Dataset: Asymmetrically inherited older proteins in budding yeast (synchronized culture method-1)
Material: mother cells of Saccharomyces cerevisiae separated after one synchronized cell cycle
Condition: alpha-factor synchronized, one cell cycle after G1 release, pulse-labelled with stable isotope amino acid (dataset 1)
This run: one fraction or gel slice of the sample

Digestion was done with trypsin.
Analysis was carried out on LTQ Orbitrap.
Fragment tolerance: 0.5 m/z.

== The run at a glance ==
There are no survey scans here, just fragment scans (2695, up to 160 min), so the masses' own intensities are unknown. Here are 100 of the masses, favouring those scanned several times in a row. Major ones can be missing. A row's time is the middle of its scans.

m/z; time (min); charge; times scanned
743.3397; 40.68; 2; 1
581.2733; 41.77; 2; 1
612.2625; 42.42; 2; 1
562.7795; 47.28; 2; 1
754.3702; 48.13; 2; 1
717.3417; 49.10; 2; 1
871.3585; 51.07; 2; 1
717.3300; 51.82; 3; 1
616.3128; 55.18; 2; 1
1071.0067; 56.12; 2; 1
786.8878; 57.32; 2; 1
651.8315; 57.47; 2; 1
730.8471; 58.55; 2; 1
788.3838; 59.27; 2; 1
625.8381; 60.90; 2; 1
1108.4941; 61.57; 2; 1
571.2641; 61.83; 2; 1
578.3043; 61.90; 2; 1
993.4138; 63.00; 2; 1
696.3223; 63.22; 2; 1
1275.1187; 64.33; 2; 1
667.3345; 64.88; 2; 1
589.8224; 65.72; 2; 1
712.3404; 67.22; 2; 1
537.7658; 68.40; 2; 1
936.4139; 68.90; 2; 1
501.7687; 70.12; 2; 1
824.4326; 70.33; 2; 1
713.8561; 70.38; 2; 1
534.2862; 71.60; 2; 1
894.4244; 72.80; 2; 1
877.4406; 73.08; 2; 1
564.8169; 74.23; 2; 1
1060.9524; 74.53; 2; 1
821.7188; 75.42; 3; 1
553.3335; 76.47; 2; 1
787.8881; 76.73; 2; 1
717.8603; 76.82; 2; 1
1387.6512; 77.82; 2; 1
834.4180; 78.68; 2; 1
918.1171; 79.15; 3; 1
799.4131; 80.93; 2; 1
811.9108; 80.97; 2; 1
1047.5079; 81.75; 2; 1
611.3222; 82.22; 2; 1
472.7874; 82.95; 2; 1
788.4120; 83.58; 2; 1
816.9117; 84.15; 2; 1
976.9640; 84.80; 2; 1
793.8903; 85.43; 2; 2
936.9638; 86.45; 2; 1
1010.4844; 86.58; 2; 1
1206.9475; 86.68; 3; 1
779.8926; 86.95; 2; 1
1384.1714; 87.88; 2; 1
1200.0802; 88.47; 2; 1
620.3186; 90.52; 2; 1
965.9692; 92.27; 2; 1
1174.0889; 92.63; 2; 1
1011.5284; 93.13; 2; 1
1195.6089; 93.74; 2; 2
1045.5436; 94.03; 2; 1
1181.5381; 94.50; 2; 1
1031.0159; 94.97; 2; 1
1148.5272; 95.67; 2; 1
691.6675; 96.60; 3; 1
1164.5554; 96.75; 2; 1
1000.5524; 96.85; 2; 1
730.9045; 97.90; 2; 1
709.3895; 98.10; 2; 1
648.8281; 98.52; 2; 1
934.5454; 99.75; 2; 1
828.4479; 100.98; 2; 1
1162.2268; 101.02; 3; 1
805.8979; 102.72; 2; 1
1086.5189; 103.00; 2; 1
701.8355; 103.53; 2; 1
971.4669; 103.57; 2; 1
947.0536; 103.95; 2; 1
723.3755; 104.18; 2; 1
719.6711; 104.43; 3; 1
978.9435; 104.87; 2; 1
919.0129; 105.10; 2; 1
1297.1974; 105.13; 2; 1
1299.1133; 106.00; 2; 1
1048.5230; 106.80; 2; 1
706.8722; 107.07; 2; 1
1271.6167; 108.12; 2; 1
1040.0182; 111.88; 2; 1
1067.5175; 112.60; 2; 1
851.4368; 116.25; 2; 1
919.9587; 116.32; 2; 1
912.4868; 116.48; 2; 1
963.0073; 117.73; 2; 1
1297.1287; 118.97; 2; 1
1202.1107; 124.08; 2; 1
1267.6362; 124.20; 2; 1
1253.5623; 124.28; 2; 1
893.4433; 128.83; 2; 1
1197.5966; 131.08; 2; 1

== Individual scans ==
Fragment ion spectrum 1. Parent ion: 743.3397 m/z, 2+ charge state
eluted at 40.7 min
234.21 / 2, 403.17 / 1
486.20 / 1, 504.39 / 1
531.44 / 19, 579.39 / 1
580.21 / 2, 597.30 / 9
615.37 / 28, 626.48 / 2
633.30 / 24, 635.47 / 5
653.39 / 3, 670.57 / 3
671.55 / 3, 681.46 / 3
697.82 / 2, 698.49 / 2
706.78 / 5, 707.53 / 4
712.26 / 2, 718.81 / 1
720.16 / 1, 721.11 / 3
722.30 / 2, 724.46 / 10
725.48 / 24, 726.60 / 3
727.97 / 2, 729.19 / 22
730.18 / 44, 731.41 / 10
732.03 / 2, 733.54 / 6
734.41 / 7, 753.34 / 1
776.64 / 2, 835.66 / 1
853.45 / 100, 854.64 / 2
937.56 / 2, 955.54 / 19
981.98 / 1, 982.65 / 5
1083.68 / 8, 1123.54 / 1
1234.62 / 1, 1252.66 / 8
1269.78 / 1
Suggested sequence: SEGETEPPQPAESK (confidence 0.99)
From: Aromatic/aminoadipate aminotransferase 1 (ARO8, P53090)
Explained peaks:
- 531.44: y5
- 615.37: b6-H2O
- 633.30: b6
- 635.47: y12^2
- 712.26: b7-H2O
- 734.41: prec-H2O^2
- 853.45: y8
- 854.64: y8 isotope
- 937.56: b9-H2O
- 955.54: b9
- 982.65: y9
- 1083.68: y10
- 1234.62: b12-H2O
- 1252.66: b12

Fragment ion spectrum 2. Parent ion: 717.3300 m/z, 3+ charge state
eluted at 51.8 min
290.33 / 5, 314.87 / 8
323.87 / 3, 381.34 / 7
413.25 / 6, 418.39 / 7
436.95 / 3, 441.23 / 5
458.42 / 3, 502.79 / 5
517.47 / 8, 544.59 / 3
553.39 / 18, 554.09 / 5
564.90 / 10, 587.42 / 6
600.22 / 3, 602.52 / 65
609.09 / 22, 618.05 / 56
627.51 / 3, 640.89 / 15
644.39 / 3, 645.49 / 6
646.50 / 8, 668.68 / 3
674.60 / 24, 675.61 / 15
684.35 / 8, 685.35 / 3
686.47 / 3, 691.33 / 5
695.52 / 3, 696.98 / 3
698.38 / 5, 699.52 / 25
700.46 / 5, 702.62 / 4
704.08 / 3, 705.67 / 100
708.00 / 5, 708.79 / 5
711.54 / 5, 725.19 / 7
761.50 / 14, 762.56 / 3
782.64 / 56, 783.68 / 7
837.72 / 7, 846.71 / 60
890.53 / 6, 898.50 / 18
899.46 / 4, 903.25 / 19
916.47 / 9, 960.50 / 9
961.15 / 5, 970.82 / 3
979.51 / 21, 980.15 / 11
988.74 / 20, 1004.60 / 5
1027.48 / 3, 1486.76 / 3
Suggested sequence: ETDIKDVDETNEDEVKDR (confidence 0.99)
From: Superkiller protein 3 (SKI3, P17883)
Explained peaks:
- 290.33: y2
- 323.87: y5^2
- 381.34: y6^2
- 418.39: y3
- 441.23: b4-H2O
- 517.47: y4
- 553.39: y9^2
- 564.90: y14^3 or b10-H2O^2
- 587.42: b5
- 602.52: y15^3
- 609.09: y10-H2O^2
- 618.05: y10^2
- 640.89: y16^3
- 646.50: y5
- 674.60: y17^3
- 684.35: b6-H2O
- 695.52: b12^2
- 702.62: b6
- 711.54: prec-H2O^3
- 725.19: y12^2
- 761.50: y6
- 762.56: y6 isotope
- 782.64: y13^2
- 846.71: y14^2
- 890.53: y7
- 898.50: b8-H2O
- 903.25: y15^2
- 916.47: b8
- 960.50: y16^2
- 979.51: b17-H2O^2
- 988.74: b17^2
- 1004.60: y8
- 1486.76: b13-H2O

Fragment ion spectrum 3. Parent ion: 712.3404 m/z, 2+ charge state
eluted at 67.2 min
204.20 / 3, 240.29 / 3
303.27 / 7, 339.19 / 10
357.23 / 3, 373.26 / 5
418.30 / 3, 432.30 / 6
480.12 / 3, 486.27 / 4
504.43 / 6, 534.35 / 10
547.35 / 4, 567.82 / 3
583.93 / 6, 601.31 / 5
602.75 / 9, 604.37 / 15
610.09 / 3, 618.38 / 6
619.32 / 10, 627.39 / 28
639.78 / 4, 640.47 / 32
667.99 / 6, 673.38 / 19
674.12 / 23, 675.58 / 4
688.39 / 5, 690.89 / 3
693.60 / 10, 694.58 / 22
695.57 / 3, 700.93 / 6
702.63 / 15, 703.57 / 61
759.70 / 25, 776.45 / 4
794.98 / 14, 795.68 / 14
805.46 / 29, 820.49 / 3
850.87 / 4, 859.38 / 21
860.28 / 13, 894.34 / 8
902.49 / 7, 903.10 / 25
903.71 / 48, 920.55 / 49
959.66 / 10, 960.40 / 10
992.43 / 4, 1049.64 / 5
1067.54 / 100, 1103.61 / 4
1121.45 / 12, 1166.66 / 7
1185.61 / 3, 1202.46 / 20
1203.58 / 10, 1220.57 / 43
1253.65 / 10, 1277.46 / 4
Suggested sequence: GISVFDSNGDEVGK (confidence 0.99)
From: Sideroflexin FSF1 (FSF1, Q12029)
Explained peaks:
- 204.20: y2
- 240.29: b3-H2O
- 303.27: y3
- 339.19: b4-H2O
- 357.23: b4
- 432.30: y4
- 486.27: b5-H2O
- 504.43: b5
- 534.35: y10^2
- 547.35: y5
- 583.93: y11^2
- 601.31: b6-H2O
- 604.37: y6
- 618.38: y12-H2O^2
- 619.32: b6
- 627.39: y12^2
- 688.39: b7-H2O
- 703.57: prec-H2O^2
- 805.46: y8
- 820.49: b8
- 859.38: b9-H2O
- 860.28: b9-H2O isotope
- 902.49: y9-H2O
- 920.55: y9
- 992.43: b10
- 1049.64: y10-H2O
- 1067.54: y10
- 1103.61: b11-H2O
- 1121.45: b11
- 1166.66: y11
- 1220.57: b12
- 1253.65: y12

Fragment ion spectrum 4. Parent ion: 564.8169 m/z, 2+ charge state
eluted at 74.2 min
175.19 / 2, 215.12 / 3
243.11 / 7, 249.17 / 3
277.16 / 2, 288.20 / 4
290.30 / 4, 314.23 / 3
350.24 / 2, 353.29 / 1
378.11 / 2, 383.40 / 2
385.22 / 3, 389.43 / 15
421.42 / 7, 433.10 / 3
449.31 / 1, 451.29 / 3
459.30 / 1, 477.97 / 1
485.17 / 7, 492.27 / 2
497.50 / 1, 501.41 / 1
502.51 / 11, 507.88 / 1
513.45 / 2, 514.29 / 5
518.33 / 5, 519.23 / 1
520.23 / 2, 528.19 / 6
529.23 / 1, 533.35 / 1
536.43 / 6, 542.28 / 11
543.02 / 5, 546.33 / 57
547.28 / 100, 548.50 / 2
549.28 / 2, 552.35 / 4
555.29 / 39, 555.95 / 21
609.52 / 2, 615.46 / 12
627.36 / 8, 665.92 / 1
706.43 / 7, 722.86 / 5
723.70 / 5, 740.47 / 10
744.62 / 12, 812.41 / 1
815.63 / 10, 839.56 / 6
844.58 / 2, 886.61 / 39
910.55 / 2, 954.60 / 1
Suggested sequence: LEAAELLVDR (confidence 0.99)
From: Protein transport protein SEC23 (SEC23, P15303)
Explained peaks:
- 175.19: y1
- 215.12: a2
- 243.11: b2
- 290.30: y2
- 314.23: b3
- 385.22: b4
- 389.43: y3
- 502.51: y4
- 514.29: b5
- 555.95: prec-H2O^2
- 615.46: y5
- 627.36: b6
- 740.47: b7
- 744.62: y6
- 815.63: y7
- 839.56: b8
- 886.61: y8

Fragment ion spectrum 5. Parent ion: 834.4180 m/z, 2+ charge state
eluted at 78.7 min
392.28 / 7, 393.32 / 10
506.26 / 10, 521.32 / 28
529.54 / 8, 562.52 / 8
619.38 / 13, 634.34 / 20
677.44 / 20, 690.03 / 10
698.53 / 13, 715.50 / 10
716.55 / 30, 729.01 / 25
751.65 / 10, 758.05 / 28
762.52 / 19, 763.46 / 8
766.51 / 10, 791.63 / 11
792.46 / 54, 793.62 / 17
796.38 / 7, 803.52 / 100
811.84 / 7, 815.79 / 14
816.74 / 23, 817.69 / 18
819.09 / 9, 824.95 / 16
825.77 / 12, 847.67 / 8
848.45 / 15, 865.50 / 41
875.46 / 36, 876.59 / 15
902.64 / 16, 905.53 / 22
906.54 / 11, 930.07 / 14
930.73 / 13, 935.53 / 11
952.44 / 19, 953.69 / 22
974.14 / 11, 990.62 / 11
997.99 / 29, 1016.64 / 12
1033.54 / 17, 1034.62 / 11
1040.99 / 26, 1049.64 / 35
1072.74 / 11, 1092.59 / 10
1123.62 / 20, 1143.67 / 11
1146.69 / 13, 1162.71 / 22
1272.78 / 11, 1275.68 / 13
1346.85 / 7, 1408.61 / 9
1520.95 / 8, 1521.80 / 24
Suggested sequence: NDYIIFVSPQDTQK (confidence 0.99)
From: Pyridoxamine 5'-phosphate oxidase homolog (YPR172W, Q06608)
Explained peaks:
- 393.32: b3
- 506.26: b4
- 619.38: y5 or b5
- 716.55: y6
- 766.51: b6
- 803.52: y7
- 848.45: b7-NH3
- 865.50: b7
- 902.64: y8
- 935.53: b8-NH3
- 952.44: b8
- 1049.64: y9
- 1162.71: y10
- 1275.68: b11-NH3 or y11
- 1521.80: b13

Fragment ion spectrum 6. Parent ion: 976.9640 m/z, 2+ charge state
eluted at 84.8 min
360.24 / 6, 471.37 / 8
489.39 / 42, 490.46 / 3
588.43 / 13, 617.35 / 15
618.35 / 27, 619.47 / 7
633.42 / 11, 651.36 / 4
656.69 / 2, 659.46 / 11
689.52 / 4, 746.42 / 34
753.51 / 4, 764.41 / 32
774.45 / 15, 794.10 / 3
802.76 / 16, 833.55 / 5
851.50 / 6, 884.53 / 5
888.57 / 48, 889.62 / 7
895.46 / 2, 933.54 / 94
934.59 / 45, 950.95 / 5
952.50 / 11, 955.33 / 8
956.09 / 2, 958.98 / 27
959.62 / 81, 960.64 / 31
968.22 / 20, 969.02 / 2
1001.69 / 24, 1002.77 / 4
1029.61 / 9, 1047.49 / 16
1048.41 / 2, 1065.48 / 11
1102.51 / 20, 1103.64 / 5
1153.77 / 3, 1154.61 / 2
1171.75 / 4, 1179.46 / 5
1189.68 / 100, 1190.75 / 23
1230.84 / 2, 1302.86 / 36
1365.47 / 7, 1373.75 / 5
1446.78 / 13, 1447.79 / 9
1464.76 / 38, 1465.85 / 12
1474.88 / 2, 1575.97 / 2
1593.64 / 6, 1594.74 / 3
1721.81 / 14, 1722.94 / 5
Suggested sequence: GEYETAISTLNDAVEQGR (confidence 0.99)
From: Heat shock protein STI1 (STI1, P15705)
Explained peaks:
- 360.24: y3
- 471.37: y4-H2O
- 489.39: y4
- 490.46: y4 isotope
- 588.43: y5
- 633.42: b6-H2O
- 651.36: b6
- 659.46: y6
- 746.42: b7-H2O
- 764.41: b7
- 774.45: y7
- 802.76: y15^2
- 833.55: b8-H2O
- 851.50: b8
- 888.57: y8
- 889.62: y8 isotope
- 952.50: b9
- 968.22: prec-H2O^2
- 1001.69: y9
- 1002.77: y9 isotope
- 1047.49: b10-H2O
- 1048.41: b10-H2O isotope
- 1065.48: b10
- 1102.51: y10
- 1103.64: y10 isotope
- 1171.75: y11-H2O
- 1179.46: b11
- 1189.68: y11
- 1190.75: y11 isotope
- 1302.86: y12
- 1373.75: y13
- 1446.78: b14-H2O
- 1464.76: b14
- 1465.85: b14 isotope
- 1474.88: y14
- 1575.97: b15-H2O
- 1593.64: b15
- 1594.74: b15 isotope
- 1721.81: b16
- 1722.94: b16 isotope

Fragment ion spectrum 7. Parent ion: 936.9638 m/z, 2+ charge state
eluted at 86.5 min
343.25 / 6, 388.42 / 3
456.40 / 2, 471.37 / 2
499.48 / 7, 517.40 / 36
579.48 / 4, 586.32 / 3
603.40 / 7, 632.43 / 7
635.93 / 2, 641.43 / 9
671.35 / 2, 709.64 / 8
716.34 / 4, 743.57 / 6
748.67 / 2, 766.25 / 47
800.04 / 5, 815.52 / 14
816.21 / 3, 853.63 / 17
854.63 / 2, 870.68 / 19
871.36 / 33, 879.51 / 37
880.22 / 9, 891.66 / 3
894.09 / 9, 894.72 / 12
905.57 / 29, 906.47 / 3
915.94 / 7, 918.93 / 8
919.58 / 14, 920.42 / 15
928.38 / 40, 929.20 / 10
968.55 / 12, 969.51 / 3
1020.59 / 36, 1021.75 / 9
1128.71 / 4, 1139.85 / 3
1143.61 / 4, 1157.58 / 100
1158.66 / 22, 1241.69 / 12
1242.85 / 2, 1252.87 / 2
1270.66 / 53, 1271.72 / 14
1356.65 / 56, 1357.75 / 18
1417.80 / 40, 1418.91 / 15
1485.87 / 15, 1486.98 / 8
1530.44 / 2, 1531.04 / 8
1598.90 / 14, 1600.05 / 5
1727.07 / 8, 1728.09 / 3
Suggested sequence: DQVLFIHDC(+57.02)LDELQK (confidence 0.99)
From: General negative regulator of transcription subunit 5 (NOT5, Q12514)
Explained peaks:
- 343.25: b3
- 388.42: y3
- 456.40: b4
- 499.48: y4-H2O
- 517.40: y4
- 579.48: y9^2
- 586.32: b5-NH3
- 603.40: b5
- 632.43: y5
- 635.93: y10^2
- 709.64: y11^2
- 743.57: b12^2
- 766.25: y12^2
- 800.04: b13^2
- 815.52: y13^2
- 853.63: b7
- 854.63: b7 isotope
- 870.68: y14-H2O^2
- 879.51: y14^2
- 905.57: y7
- 906.47: y7 isotope
- 928.38: prec-H2O^2
- 968.55: b8
- 969.51: b8 isotope
- 1020.59: y8
- 1021.75: y8 isotope
- 1128.71: b9
- 1157.58: y9
- 1158.66: y9 isotope
- 1241.69: b10
- 1242.85: b10 isotope
- 1270.66: y10
- 1271.72: y10 isotope
- 1356.65: b11
- 1357.75: b11 isotope
- 1417.80: y11
- 1418.91: y11 isotope
- 1485.87: b12
- 1486.98: b12 isotope
- 1531.04: y12
- 1598.90: b13
- 1600.05: b13 isotope
- 1727.07: b14
- 1728.09: b14 isotope

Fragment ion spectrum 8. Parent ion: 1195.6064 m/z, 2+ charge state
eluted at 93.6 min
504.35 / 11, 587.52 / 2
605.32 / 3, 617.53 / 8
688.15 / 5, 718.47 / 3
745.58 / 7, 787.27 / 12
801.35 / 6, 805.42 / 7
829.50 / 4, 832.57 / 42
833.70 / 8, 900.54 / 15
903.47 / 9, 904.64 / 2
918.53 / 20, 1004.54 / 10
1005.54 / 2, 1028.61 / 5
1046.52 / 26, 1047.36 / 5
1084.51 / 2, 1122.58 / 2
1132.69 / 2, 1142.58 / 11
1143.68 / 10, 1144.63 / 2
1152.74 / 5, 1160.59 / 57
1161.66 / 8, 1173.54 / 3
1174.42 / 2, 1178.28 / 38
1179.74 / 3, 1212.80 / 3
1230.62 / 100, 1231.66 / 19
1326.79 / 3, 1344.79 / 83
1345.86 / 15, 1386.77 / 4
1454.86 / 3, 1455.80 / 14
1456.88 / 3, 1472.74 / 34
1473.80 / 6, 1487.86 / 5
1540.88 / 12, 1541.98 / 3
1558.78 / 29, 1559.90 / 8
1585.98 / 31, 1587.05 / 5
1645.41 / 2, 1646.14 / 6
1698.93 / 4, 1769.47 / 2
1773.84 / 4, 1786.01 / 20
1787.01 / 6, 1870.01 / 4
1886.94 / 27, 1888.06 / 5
Suggested sequence: ASEFAVSLLQNPETASQIDIEK (confidence 0.99)
From: Clathrin heavy chain (CHC1, P22137)
Explained peaks:
- 504.35: y4
- 605.32: b6
- 617.53: y5
- 745.58: y6
- 787.27: b8-H2O
- 805.42: b8
- 832.57: y7
- 833.70: y7 isotope
- 900.54: b9-H2O
- 903.47: y8
- 904.64: y8 isotope
- 918.53: b9
- 1004.54: y9
- 1005.54: y9 isotope
- 1028.61: b10-H2O
- 1046.52: b10
- 1047.36: b10 isotope
- 1142.58: b11-H2O
- 1160.59: b11
- 1161.66: b11 isotope
- 1230.62: y11
- 1231.66: y11 isotope
- 1326.79: y12-H2O
- 1344.79: y12
- 1345.86: y12 isotope
- 1386.77: b13
- 1454.86: y13-H2O
- 1455.80: y13-NH3
- 1456.88: y13-NH3 isotope
- 1472.74: y13
- 1473.80: y13 isotope
- 1487.86: b14
- 1540.88: b15-H2O
- 1541.98: b15-H2O isotope
- 1558.78: b15
- 1559.90: b15 isotope
- 1585.98: y14
- 1587.05: y14 isotope
- 1698.93: y15
- 1773.84: b17
- 1786.01: y16
- 1787.01: y16 isotope
- 1870.01: b18-NH3
- 1886.94: b18
- 1888.06: b18 isotope

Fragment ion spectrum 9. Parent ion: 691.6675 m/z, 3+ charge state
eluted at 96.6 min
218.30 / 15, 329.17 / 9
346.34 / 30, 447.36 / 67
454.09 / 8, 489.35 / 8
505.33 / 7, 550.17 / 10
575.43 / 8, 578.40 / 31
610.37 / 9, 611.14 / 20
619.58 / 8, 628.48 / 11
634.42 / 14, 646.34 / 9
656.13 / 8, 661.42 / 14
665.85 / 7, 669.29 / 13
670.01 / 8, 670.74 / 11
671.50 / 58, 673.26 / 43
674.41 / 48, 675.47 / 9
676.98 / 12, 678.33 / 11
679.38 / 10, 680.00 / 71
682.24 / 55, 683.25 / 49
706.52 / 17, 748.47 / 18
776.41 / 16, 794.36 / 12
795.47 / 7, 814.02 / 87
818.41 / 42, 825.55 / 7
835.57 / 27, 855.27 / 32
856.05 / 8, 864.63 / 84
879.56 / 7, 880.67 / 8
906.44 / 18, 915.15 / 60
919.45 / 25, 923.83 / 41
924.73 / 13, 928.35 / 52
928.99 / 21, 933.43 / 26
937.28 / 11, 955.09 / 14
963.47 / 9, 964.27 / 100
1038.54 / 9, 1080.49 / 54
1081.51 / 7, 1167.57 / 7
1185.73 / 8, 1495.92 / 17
Suggested sequence: LLSEEVFDFSAEQMTQAK (confidence 0.99)
From: Exportin-1 (CRM1, P30822)
Explained peaks:
- 218.30: y2
- 346.34: y3
- 447.36: y4
- 454.09: y8^2
- 575.43: b10-H2O^2
- 578.40: y5
- 611.14: b11-H2O^2
- 628.48: y11^2
- 671.50: b6
- 706.52: y6
- 748.47: b13^2
- 814.02: b14^2
- 818.41: b7
- 835.57: y7
- 864.63: b15^2
- 880.67: y15^2
- 906.44: y8
- 919.45: b16-H2O^2
- 923.83: y16^2
- 928.35: b16^2
- 933.43: b8
- 955.09: b17-H2O^2
- 964.27: b17^2
- 1080.49: b9
- 1081.51: b9 isotope
- 1167.57: b10
- 1495.92: b13

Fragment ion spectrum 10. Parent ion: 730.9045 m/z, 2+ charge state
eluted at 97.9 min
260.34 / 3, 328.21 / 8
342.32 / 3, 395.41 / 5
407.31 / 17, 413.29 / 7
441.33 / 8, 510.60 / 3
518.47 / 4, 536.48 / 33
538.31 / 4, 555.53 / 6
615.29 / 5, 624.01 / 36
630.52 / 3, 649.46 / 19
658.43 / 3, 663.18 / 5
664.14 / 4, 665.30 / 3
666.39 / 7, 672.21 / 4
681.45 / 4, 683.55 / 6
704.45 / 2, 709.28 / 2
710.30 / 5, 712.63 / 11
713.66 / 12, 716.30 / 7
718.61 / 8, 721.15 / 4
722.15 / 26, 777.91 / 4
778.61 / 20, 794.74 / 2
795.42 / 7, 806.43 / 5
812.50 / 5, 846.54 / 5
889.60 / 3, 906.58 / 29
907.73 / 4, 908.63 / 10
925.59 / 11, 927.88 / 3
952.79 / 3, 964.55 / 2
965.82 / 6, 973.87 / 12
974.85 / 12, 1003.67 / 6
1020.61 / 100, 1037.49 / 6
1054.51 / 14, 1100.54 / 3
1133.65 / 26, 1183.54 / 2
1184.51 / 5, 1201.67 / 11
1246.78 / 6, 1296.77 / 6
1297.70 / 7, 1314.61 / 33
Suggested sequence: VDLLNQEIEFLK (confidence 0.99)
From: Keratin, type II cytoskeletal 2 epidermal (KRT2, P35908, Homo sapiens) (or a close relative), a common contaminant
Explained peaks:
- 260.34: y2
- 328.21: b3
- 407.31: y3
- 413.29: a4
- 441.33: b4
- 536.48: y4
- 538.31: b5-NH3
- 624.01: y10^2
- 649.46: y5
- 666.39: b6-NH3
- 681.45: y11^2
- 683.55: b6
- 722.15: prec-H2O^2
- 778.61: y6
- 795.42: b7-NH3
- 812.50: b7
- 889.60: y7-NH3
- 906.58: y7
- 907.73: y7 isotope
- 908.63: b8-NH3
- 925.59: b8
- 1020.61: y8
- 1037.49: b9-NH3
- 1054.51: b9
- 1133.65: y9
- 1201.67: b10
- 1246.78: y10
- 1296.77: b11-H2O
- 1297.70: b11-NH3
- 1314.61: b11

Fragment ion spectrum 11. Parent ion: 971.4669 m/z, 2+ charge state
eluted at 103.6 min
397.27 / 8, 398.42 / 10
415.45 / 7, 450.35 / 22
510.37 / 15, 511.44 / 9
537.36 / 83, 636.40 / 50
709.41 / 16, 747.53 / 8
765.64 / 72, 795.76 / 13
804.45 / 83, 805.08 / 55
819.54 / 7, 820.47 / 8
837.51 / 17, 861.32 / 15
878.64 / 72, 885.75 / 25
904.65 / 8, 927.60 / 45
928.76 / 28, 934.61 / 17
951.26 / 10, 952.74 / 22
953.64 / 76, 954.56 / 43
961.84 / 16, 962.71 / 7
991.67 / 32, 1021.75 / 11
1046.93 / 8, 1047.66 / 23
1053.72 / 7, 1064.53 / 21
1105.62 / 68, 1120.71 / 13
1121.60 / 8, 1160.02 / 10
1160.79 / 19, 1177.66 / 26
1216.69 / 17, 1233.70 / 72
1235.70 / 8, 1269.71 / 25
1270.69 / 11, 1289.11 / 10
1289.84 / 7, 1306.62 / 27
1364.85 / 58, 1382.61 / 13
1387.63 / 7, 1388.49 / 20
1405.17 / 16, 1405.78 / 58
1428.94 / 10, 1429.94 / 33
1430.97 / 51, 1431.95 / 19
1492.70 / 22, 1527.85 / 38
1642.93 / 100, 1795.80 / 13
Suggested sequence: WIDYMQNLLEVSSTDK (confidence 0.99)
From: tRNA-aminoacylation cofactor ARC1 (ARC1, P46672)
Explained peaks:
- 397.27: b3-H2O
- 415.45: b3
- 450.35: y4
- 537.36: y5
- 636.40: y6
- 709.41: b5
- 747.53: y7-H2O
- 765.64: y7
- 819.54: b6-H2O
- 820.47: b6-NH3
- 837.51: b6
- 878.64: y8
- 934.61: b7-NH3
- 991.67: y9
- 1047.66: b8-NH3
- 1064.53: b8
- 1105.62: y10
- 1177.66: b9
- 1216.69: y11-NH3
- 1233.70: y11
- 1289.84: b10-NH3
- 1306.62: b10
- 1364.85: y12
- 1405.78: b11
- 1492.70: b12
- 1527.85: y13
- 1642.93: y14
- 1795.80: b15

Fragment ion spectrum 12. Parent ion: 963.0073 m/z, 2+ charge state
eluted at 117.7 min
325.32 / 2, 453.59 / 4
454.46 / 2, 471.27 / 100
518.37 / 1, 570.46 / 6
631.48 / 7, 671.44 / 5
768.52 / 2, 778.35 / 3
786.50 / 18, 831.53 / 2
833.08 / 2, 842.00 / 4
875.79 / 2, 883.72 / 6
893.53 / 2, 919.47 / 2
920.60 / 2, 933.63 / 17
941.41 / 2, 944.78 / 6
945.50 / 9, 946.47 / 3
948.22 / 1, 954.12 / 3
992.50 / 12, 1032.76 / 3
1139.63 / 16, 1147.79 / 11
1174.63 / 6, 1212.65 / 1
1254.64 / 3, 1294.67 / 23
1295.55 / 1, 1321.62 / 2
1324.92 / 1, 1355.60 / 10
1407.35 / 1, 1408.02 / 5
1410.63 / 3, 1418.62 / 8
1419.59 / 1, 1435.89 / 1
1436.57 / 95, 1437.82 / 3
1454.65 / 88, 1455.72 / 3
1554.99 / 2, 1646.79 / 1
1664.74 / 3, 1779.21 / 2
Suggested sequence: LEQFIFDVFDTVPLNK (confidence 0.99)
From: UDP-N-acetylglucosamine pyrophosphorylase (QRI1, P43123)
Explained peaks:
- 471.27: y4
- 570.46: y5
- 631.48: b5
- 671.44: y6
- 778.35: b6
- 786.50: y7
- 842.00: y14^2
- 933.63: y8
- 954.12: prec-H2O^2
- 992.50: b8
- 1032.76: y9
- 1139.63: b9
- 1147.79: y10
- 1254.64: b10
- 1294.67: y11
- 1295.55: y11 isotope
- 1355.60: b11
- 1408.02: y12
- 1436.57: b12-H2O
- 1437.82: b12-NH3
- 1454.65: b12
- 1455.72: b12 isotope

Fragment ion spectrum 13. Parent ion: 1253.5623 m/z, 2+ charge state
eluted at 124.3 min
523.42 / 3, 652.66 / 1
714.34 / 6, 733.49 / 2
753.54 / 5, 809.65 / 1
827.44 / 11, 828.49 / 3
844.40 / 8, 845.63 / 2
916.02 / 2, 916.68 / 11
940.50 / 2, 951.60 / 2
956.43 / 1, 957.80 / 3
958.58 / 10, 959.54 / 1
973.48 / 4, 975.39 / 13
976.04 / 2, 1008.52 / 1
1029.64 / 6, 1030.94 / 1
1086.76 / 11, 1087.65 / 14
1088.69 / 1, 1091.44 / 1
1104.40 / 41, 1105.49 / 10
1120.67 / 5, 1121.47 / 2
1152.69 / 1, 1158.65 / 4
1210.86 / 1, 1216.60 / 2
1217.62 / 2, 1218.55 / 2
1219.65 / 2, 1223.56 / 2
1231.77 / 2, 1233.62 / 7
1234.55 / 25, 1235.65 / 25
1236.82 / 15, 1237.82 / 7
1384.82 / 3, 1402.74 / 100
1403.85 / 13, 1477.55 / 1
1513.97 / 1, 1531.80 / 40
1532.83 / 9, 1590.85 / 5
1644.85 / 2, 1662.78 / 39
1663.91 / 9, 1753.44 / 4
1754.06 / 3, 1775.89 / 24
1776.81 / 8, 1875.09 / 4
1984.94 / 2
Suggested sequence: GNEMAEVLMEFPELYTEMSGTK (confidence 0.99)
From: V-type proton ATPase catalytic subunit A (VMA1, P17255)
Explained peaks:
- 523.42: y5
- 714.34: b7-NH3
- 753.54: y7
- 827.44: b8-NH3
- 828.49: b8-NH3 isotope
- 844.40: b8
- 916.68: y8
- 958.58: b9-NH3
- 959.54: b9-NH3 isotope
- 975.39: b9
- 1029.64: y9
- 1086.76: b10-H2O
- 1087.65: b10-NH3
- 1088.69: b10-NH3 isotope
- 1104.40: b10
- 1105.49: b10 isotope
- 1158.65: y10
- 1233.62: b11-H2O
- 1234.55: b11-NH3
- 1384.82: y12-H2O
- 1402.74: y12
- 1403.85: y12 isotope
- 1531.80: y13
- 1532.83: y13 isotope
- 1590.85: b14
- 1644.85: y14-H2O
- 1662.78: y14
- 1663.91: y14 isotope
- 1754.06: b15
- 1775.89: y15
- 1776.81: y15 isotope
- 1875.09: y16

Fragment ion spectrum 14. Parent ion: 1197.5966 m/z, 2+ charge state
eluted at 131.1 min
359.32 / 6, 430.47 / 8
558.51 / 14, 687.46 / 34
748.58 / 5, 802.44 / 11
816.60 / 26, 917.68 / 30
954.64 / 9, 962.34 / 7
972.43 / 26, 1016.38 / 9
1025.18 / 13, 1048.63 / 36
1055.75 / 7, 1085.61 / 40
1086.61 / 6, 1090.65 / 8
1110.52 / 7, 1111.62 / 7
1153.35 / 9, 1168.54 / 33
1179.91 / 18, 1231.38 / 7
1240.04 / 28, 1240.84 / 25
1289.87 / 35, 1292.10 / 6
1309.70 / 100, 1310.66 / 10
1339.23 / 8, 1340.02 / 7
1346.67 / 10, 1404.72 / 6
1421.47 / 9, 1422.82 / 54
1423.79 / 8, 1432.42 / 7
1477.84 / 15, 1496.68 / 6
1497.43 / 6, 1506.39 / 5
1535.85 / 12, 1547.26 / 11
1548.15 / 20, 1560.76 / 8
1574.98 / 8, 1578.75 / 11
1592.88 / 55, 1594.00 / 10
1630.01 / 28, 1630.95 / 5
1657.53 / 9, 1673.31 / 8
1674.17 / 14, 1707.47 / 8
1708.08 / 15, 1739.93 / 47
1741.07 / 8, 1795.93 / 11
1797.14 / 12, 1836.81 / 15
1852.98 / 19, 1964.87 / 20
Suggested sequence: VDMPVIFGLLTC(+57.02)MTEEQALAR (confidence 0.99)
From: 6,7-dimethyl-8-ribityllumazine synthase (RIB4, P50861)
Explained peaks:
- 359.32: y3
- 430.47: y4
- 558.51: y5
- 687.46: y6
- 802.44: b7
- 816.60: y7
- 917.68: y8
- 954.64: b9-H2O
- 972.43: b9
- 1016.38: y18-H2O^2
- 1025.18: y18^2
- 1048.63: y9
- 1085.61: b10
- 1086.61: b10 isotope
- 1090.65: y19^2
- 1309.70: y11
- 1310.66: y11 isotope
- 1346.67: b12
- 1404.72: y12-H2O
- 1422.82: y12
- 1423.79: y12 isotope
- 1477.84: b13
- 1535.85: y13
- 1560.76: b14-H2O
- 1574.98: y14-H2O
- 1578.75: b14
- 1592.88: y14
- 1594.00: y14 isotope
- 1708.08: b15
- 1739.93: y15
- 1741.07: y15 isotope
- 1836.81: b16
- 1852.98: y16
- 1964.87: b17

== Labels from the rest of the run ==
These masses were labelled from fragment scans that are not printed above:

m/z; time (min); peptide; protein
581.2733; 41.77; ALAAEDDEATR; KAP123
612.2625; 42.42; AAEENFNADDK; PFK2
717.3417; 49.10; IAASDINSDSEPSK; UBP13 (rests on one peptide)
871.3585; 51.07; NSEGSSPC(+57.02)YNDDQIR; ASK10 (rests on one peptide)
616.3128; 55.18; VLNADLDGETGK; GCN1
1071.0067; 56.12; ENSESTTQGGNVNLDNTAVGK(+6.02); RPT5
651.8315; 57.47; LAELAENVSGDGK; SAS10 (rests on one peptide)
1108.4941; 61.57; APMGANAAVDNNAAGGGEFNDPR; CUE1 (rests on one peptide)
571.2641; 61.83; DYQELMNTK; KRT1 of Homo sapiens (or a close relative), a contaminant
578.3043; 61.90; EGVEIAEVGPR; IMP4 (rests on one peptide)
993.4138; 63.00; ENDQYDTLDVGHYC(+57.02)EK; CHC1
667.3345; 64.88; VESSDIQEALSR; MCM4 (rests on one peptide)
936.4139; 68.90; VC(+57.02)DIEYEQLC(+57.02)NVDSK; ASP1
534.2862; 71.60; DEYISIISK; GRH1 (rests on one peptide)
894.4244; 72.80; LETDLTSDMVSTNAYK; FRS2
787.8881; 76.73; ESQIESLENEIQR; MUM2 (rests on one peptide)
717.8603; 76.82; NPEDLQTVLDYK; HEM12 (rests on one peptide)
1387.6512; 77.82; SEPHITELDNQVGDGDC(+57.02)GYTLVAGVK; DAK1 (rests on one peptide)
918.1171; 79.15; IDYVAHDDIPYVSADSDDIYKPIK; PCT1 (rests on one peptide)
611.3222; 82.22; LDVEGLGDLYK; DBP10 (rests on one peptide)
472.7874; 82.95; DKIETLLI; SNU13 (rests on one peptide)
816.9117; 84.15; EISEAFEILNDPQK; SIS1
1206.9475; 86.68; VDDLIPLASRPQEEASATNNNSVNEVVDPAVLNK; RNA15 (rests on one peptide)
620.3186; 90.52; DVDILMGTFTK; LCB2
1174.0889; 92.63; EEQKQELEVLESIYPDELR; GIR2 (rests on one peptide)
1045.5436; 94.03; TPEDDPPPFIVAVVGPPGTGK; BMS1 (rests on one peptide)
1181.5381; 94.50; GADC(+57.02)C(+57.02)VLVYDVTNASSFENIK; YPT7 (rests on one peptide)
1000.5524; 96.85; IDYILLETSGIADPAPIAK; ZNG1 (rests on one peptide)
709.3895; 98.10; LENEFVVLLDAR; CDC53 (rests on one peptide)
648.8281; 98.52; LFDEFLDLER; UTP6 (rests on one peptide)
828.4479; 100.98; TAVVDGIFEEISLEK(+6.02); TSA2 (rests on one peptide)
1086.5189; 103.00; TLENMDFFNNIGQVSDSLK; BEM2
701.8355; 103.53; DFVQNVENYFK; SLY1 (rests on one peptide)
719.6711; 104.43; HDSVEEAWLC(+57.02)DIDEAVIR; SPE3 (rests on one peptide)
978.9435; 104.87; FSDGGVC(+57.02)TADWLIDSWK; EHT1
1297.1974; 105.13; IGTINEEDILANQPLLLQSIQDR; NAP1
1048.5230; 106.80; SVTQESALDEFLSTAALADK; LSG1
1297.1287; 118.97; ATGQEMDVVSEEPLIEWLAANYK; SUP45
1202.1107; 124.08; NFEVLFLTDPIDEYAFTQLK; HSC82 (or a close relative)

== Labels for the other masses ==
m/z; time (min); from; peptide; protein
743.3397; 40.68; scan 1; SEGETEPPQPAESK; ARO8
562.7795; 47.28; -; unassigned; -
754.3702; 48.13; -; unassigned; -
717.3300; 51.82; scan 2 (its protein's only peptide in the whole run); ETDIKDVDETNEDEVKDR; SKI3 (rests on one peptide)
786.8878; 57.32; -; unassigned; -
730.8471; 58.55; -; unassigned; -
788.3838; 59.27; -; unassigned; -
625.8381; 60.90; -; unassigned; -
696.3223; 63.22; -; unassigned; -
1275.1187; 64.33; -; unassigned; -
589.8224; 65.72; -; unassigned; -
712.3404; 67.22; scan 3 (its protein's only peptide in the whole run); GISVFDSNGDEVGK; FSF1 (rests on one peptide)
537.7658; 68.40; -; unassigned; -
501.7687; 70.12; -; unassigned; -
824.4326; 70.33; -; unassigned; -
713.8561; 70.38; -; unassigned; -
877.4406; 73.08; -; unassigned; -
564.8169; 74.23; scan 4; LEAAELLVDR; SEC23
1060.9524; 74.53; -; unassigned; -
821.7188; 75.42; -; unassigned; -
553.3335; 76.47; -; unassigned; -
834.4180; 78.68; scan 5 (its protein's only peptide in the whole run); NDYIIFVSPQDTQK; YPR172W (rests on one peptide)
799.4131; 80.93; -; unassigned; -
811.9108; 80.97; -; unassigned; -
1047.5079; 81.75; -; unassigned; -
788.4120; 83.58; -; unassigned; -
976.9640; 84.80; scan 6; GEYETAISTLNDAVEQGR; STI1
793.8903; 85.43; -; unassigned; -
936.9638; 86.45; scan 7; DQVLFIHDC(+57.02)LDELQK; NOT5
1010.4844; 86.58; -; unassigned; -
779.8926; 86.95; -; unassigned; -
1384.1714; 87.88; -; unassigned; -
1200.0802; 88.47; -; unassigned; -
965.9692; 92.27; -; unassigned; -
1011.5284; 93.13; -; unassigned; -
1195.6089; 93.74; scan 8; ASEFAVSLLQNPETASQIDIEK; CHC1
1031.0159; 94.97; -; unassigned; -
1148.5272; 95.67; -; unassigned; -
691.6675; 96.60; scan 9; LLSEEVFDFSAEQMTQAK; CRM1
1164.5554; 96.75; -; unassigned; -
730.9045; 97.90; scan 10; VDLLNQEIEFLK; KRT2 of Homo sapiens (or a close relative), a contaminant
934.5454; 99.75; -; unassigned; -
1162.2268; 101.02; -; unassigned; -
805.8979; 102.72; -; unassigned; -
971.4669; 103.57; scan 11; WIDYMQNLLEVSSTDK; ARC1
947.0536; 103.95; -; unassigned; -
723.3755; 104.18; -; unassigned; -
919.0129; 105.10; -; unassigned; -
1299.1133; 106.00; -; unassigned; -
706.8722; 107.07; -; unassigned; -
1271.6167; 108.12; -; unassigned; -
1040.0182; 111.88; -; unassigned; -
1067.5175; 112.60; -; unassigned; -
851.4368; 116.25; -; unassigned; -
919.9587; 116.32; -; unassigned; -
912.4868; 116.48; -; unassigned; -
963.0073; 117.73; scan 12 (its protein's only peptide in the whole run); LEQFIFDVFDTVPLNK; QRI1 (rests on one peptide)
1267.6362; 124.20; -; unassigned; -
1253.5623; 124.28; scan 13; GNEMAEVLMEFPELYTEMSGTK; VMA1
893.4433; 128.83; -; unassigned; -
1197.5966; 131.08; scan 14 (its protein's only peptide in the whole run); VDMPVIFGLLTC(+57.02)MTEEQALAR; RIB4 (rests on one peptide)

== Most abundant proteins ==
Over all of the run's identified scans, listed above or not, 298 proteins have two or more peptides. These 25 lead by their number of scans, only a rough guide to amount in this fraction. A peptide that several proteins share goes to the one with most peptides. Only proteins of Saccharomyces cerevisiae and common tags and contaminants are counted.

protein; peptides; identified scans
Phosphoglycerate kinase (PGK1, P00560); 5; 56
Heat shock protein SSA2 (SSA2, P10592); 9; 36
Peroxiredoxin AHP1 (AHP1, P38013); 3; 34
Pyruvate decarboxylase isozyme 1 (PDC1, P06169); 3; 33
Elongation factor 2 (EFT1, P32324); 11; 27
Ribosome-associated molecular chaperone SSB2 (SSB2, P40150) (or a close relative); 10; 27
ATP-dependent molecular chaperone HSC82 (HSC82, P15108); 7; 24
Large ribosomal subunit protein eL22A (RPL22A, P05749); 2; 21
Glyceraldehyde-3-phosphate dehydrogenase 3 (TDH3, P00359); 3; 20
Small ribosomal subunit protein uS3 (RPS3, P05750); 2; 20
Pyruvate kinase 1 (CDC19, P00549); 4; 17
Elongation factor 3A (YEF3, P16521); 5; 12
Acetyl-CoA carboxylase (ACC1, Q00955); 9; 11
Inosine-5'-monophosphate dehydrogenase 3 (IMD3, P50095); 4; 11
Eukaryotic translation initiation factor 4B (TIF3, P34167); 6; 10
Heat shock protein homolog SSE1 (SSE1, P32589); 5; 10
eIF-2-alpha kinase activator GCN1 (GCN1, P33892); 9; 9
Leucine--tRNA ligase, cytoplasmic (CDC60, P26637); 7; 9
Fatty acid synthase subunit beta (FAS1, P07149); 7; 9
Keratin, type I cytoskeletal 10 (KRT10, P13645, Homo sapiens), a common contaminant; 6; 9
Glycine--tRNA ligase 1, mitochondrial (GRS1, P38088); 7; 8
Enolase 2 (ENO2, P00925); 5; 8
Keratin, type II cytoskeletal 1 (KRT1, P04264, Homo sapiens), a common contaminant; 5; 8
ATP-dependent 6-phosphofructokinase subunit alpha (PFK1, P16861); 5; 7
Phosphoglycerate mutase 1 (GPM1, P00950); 2; 7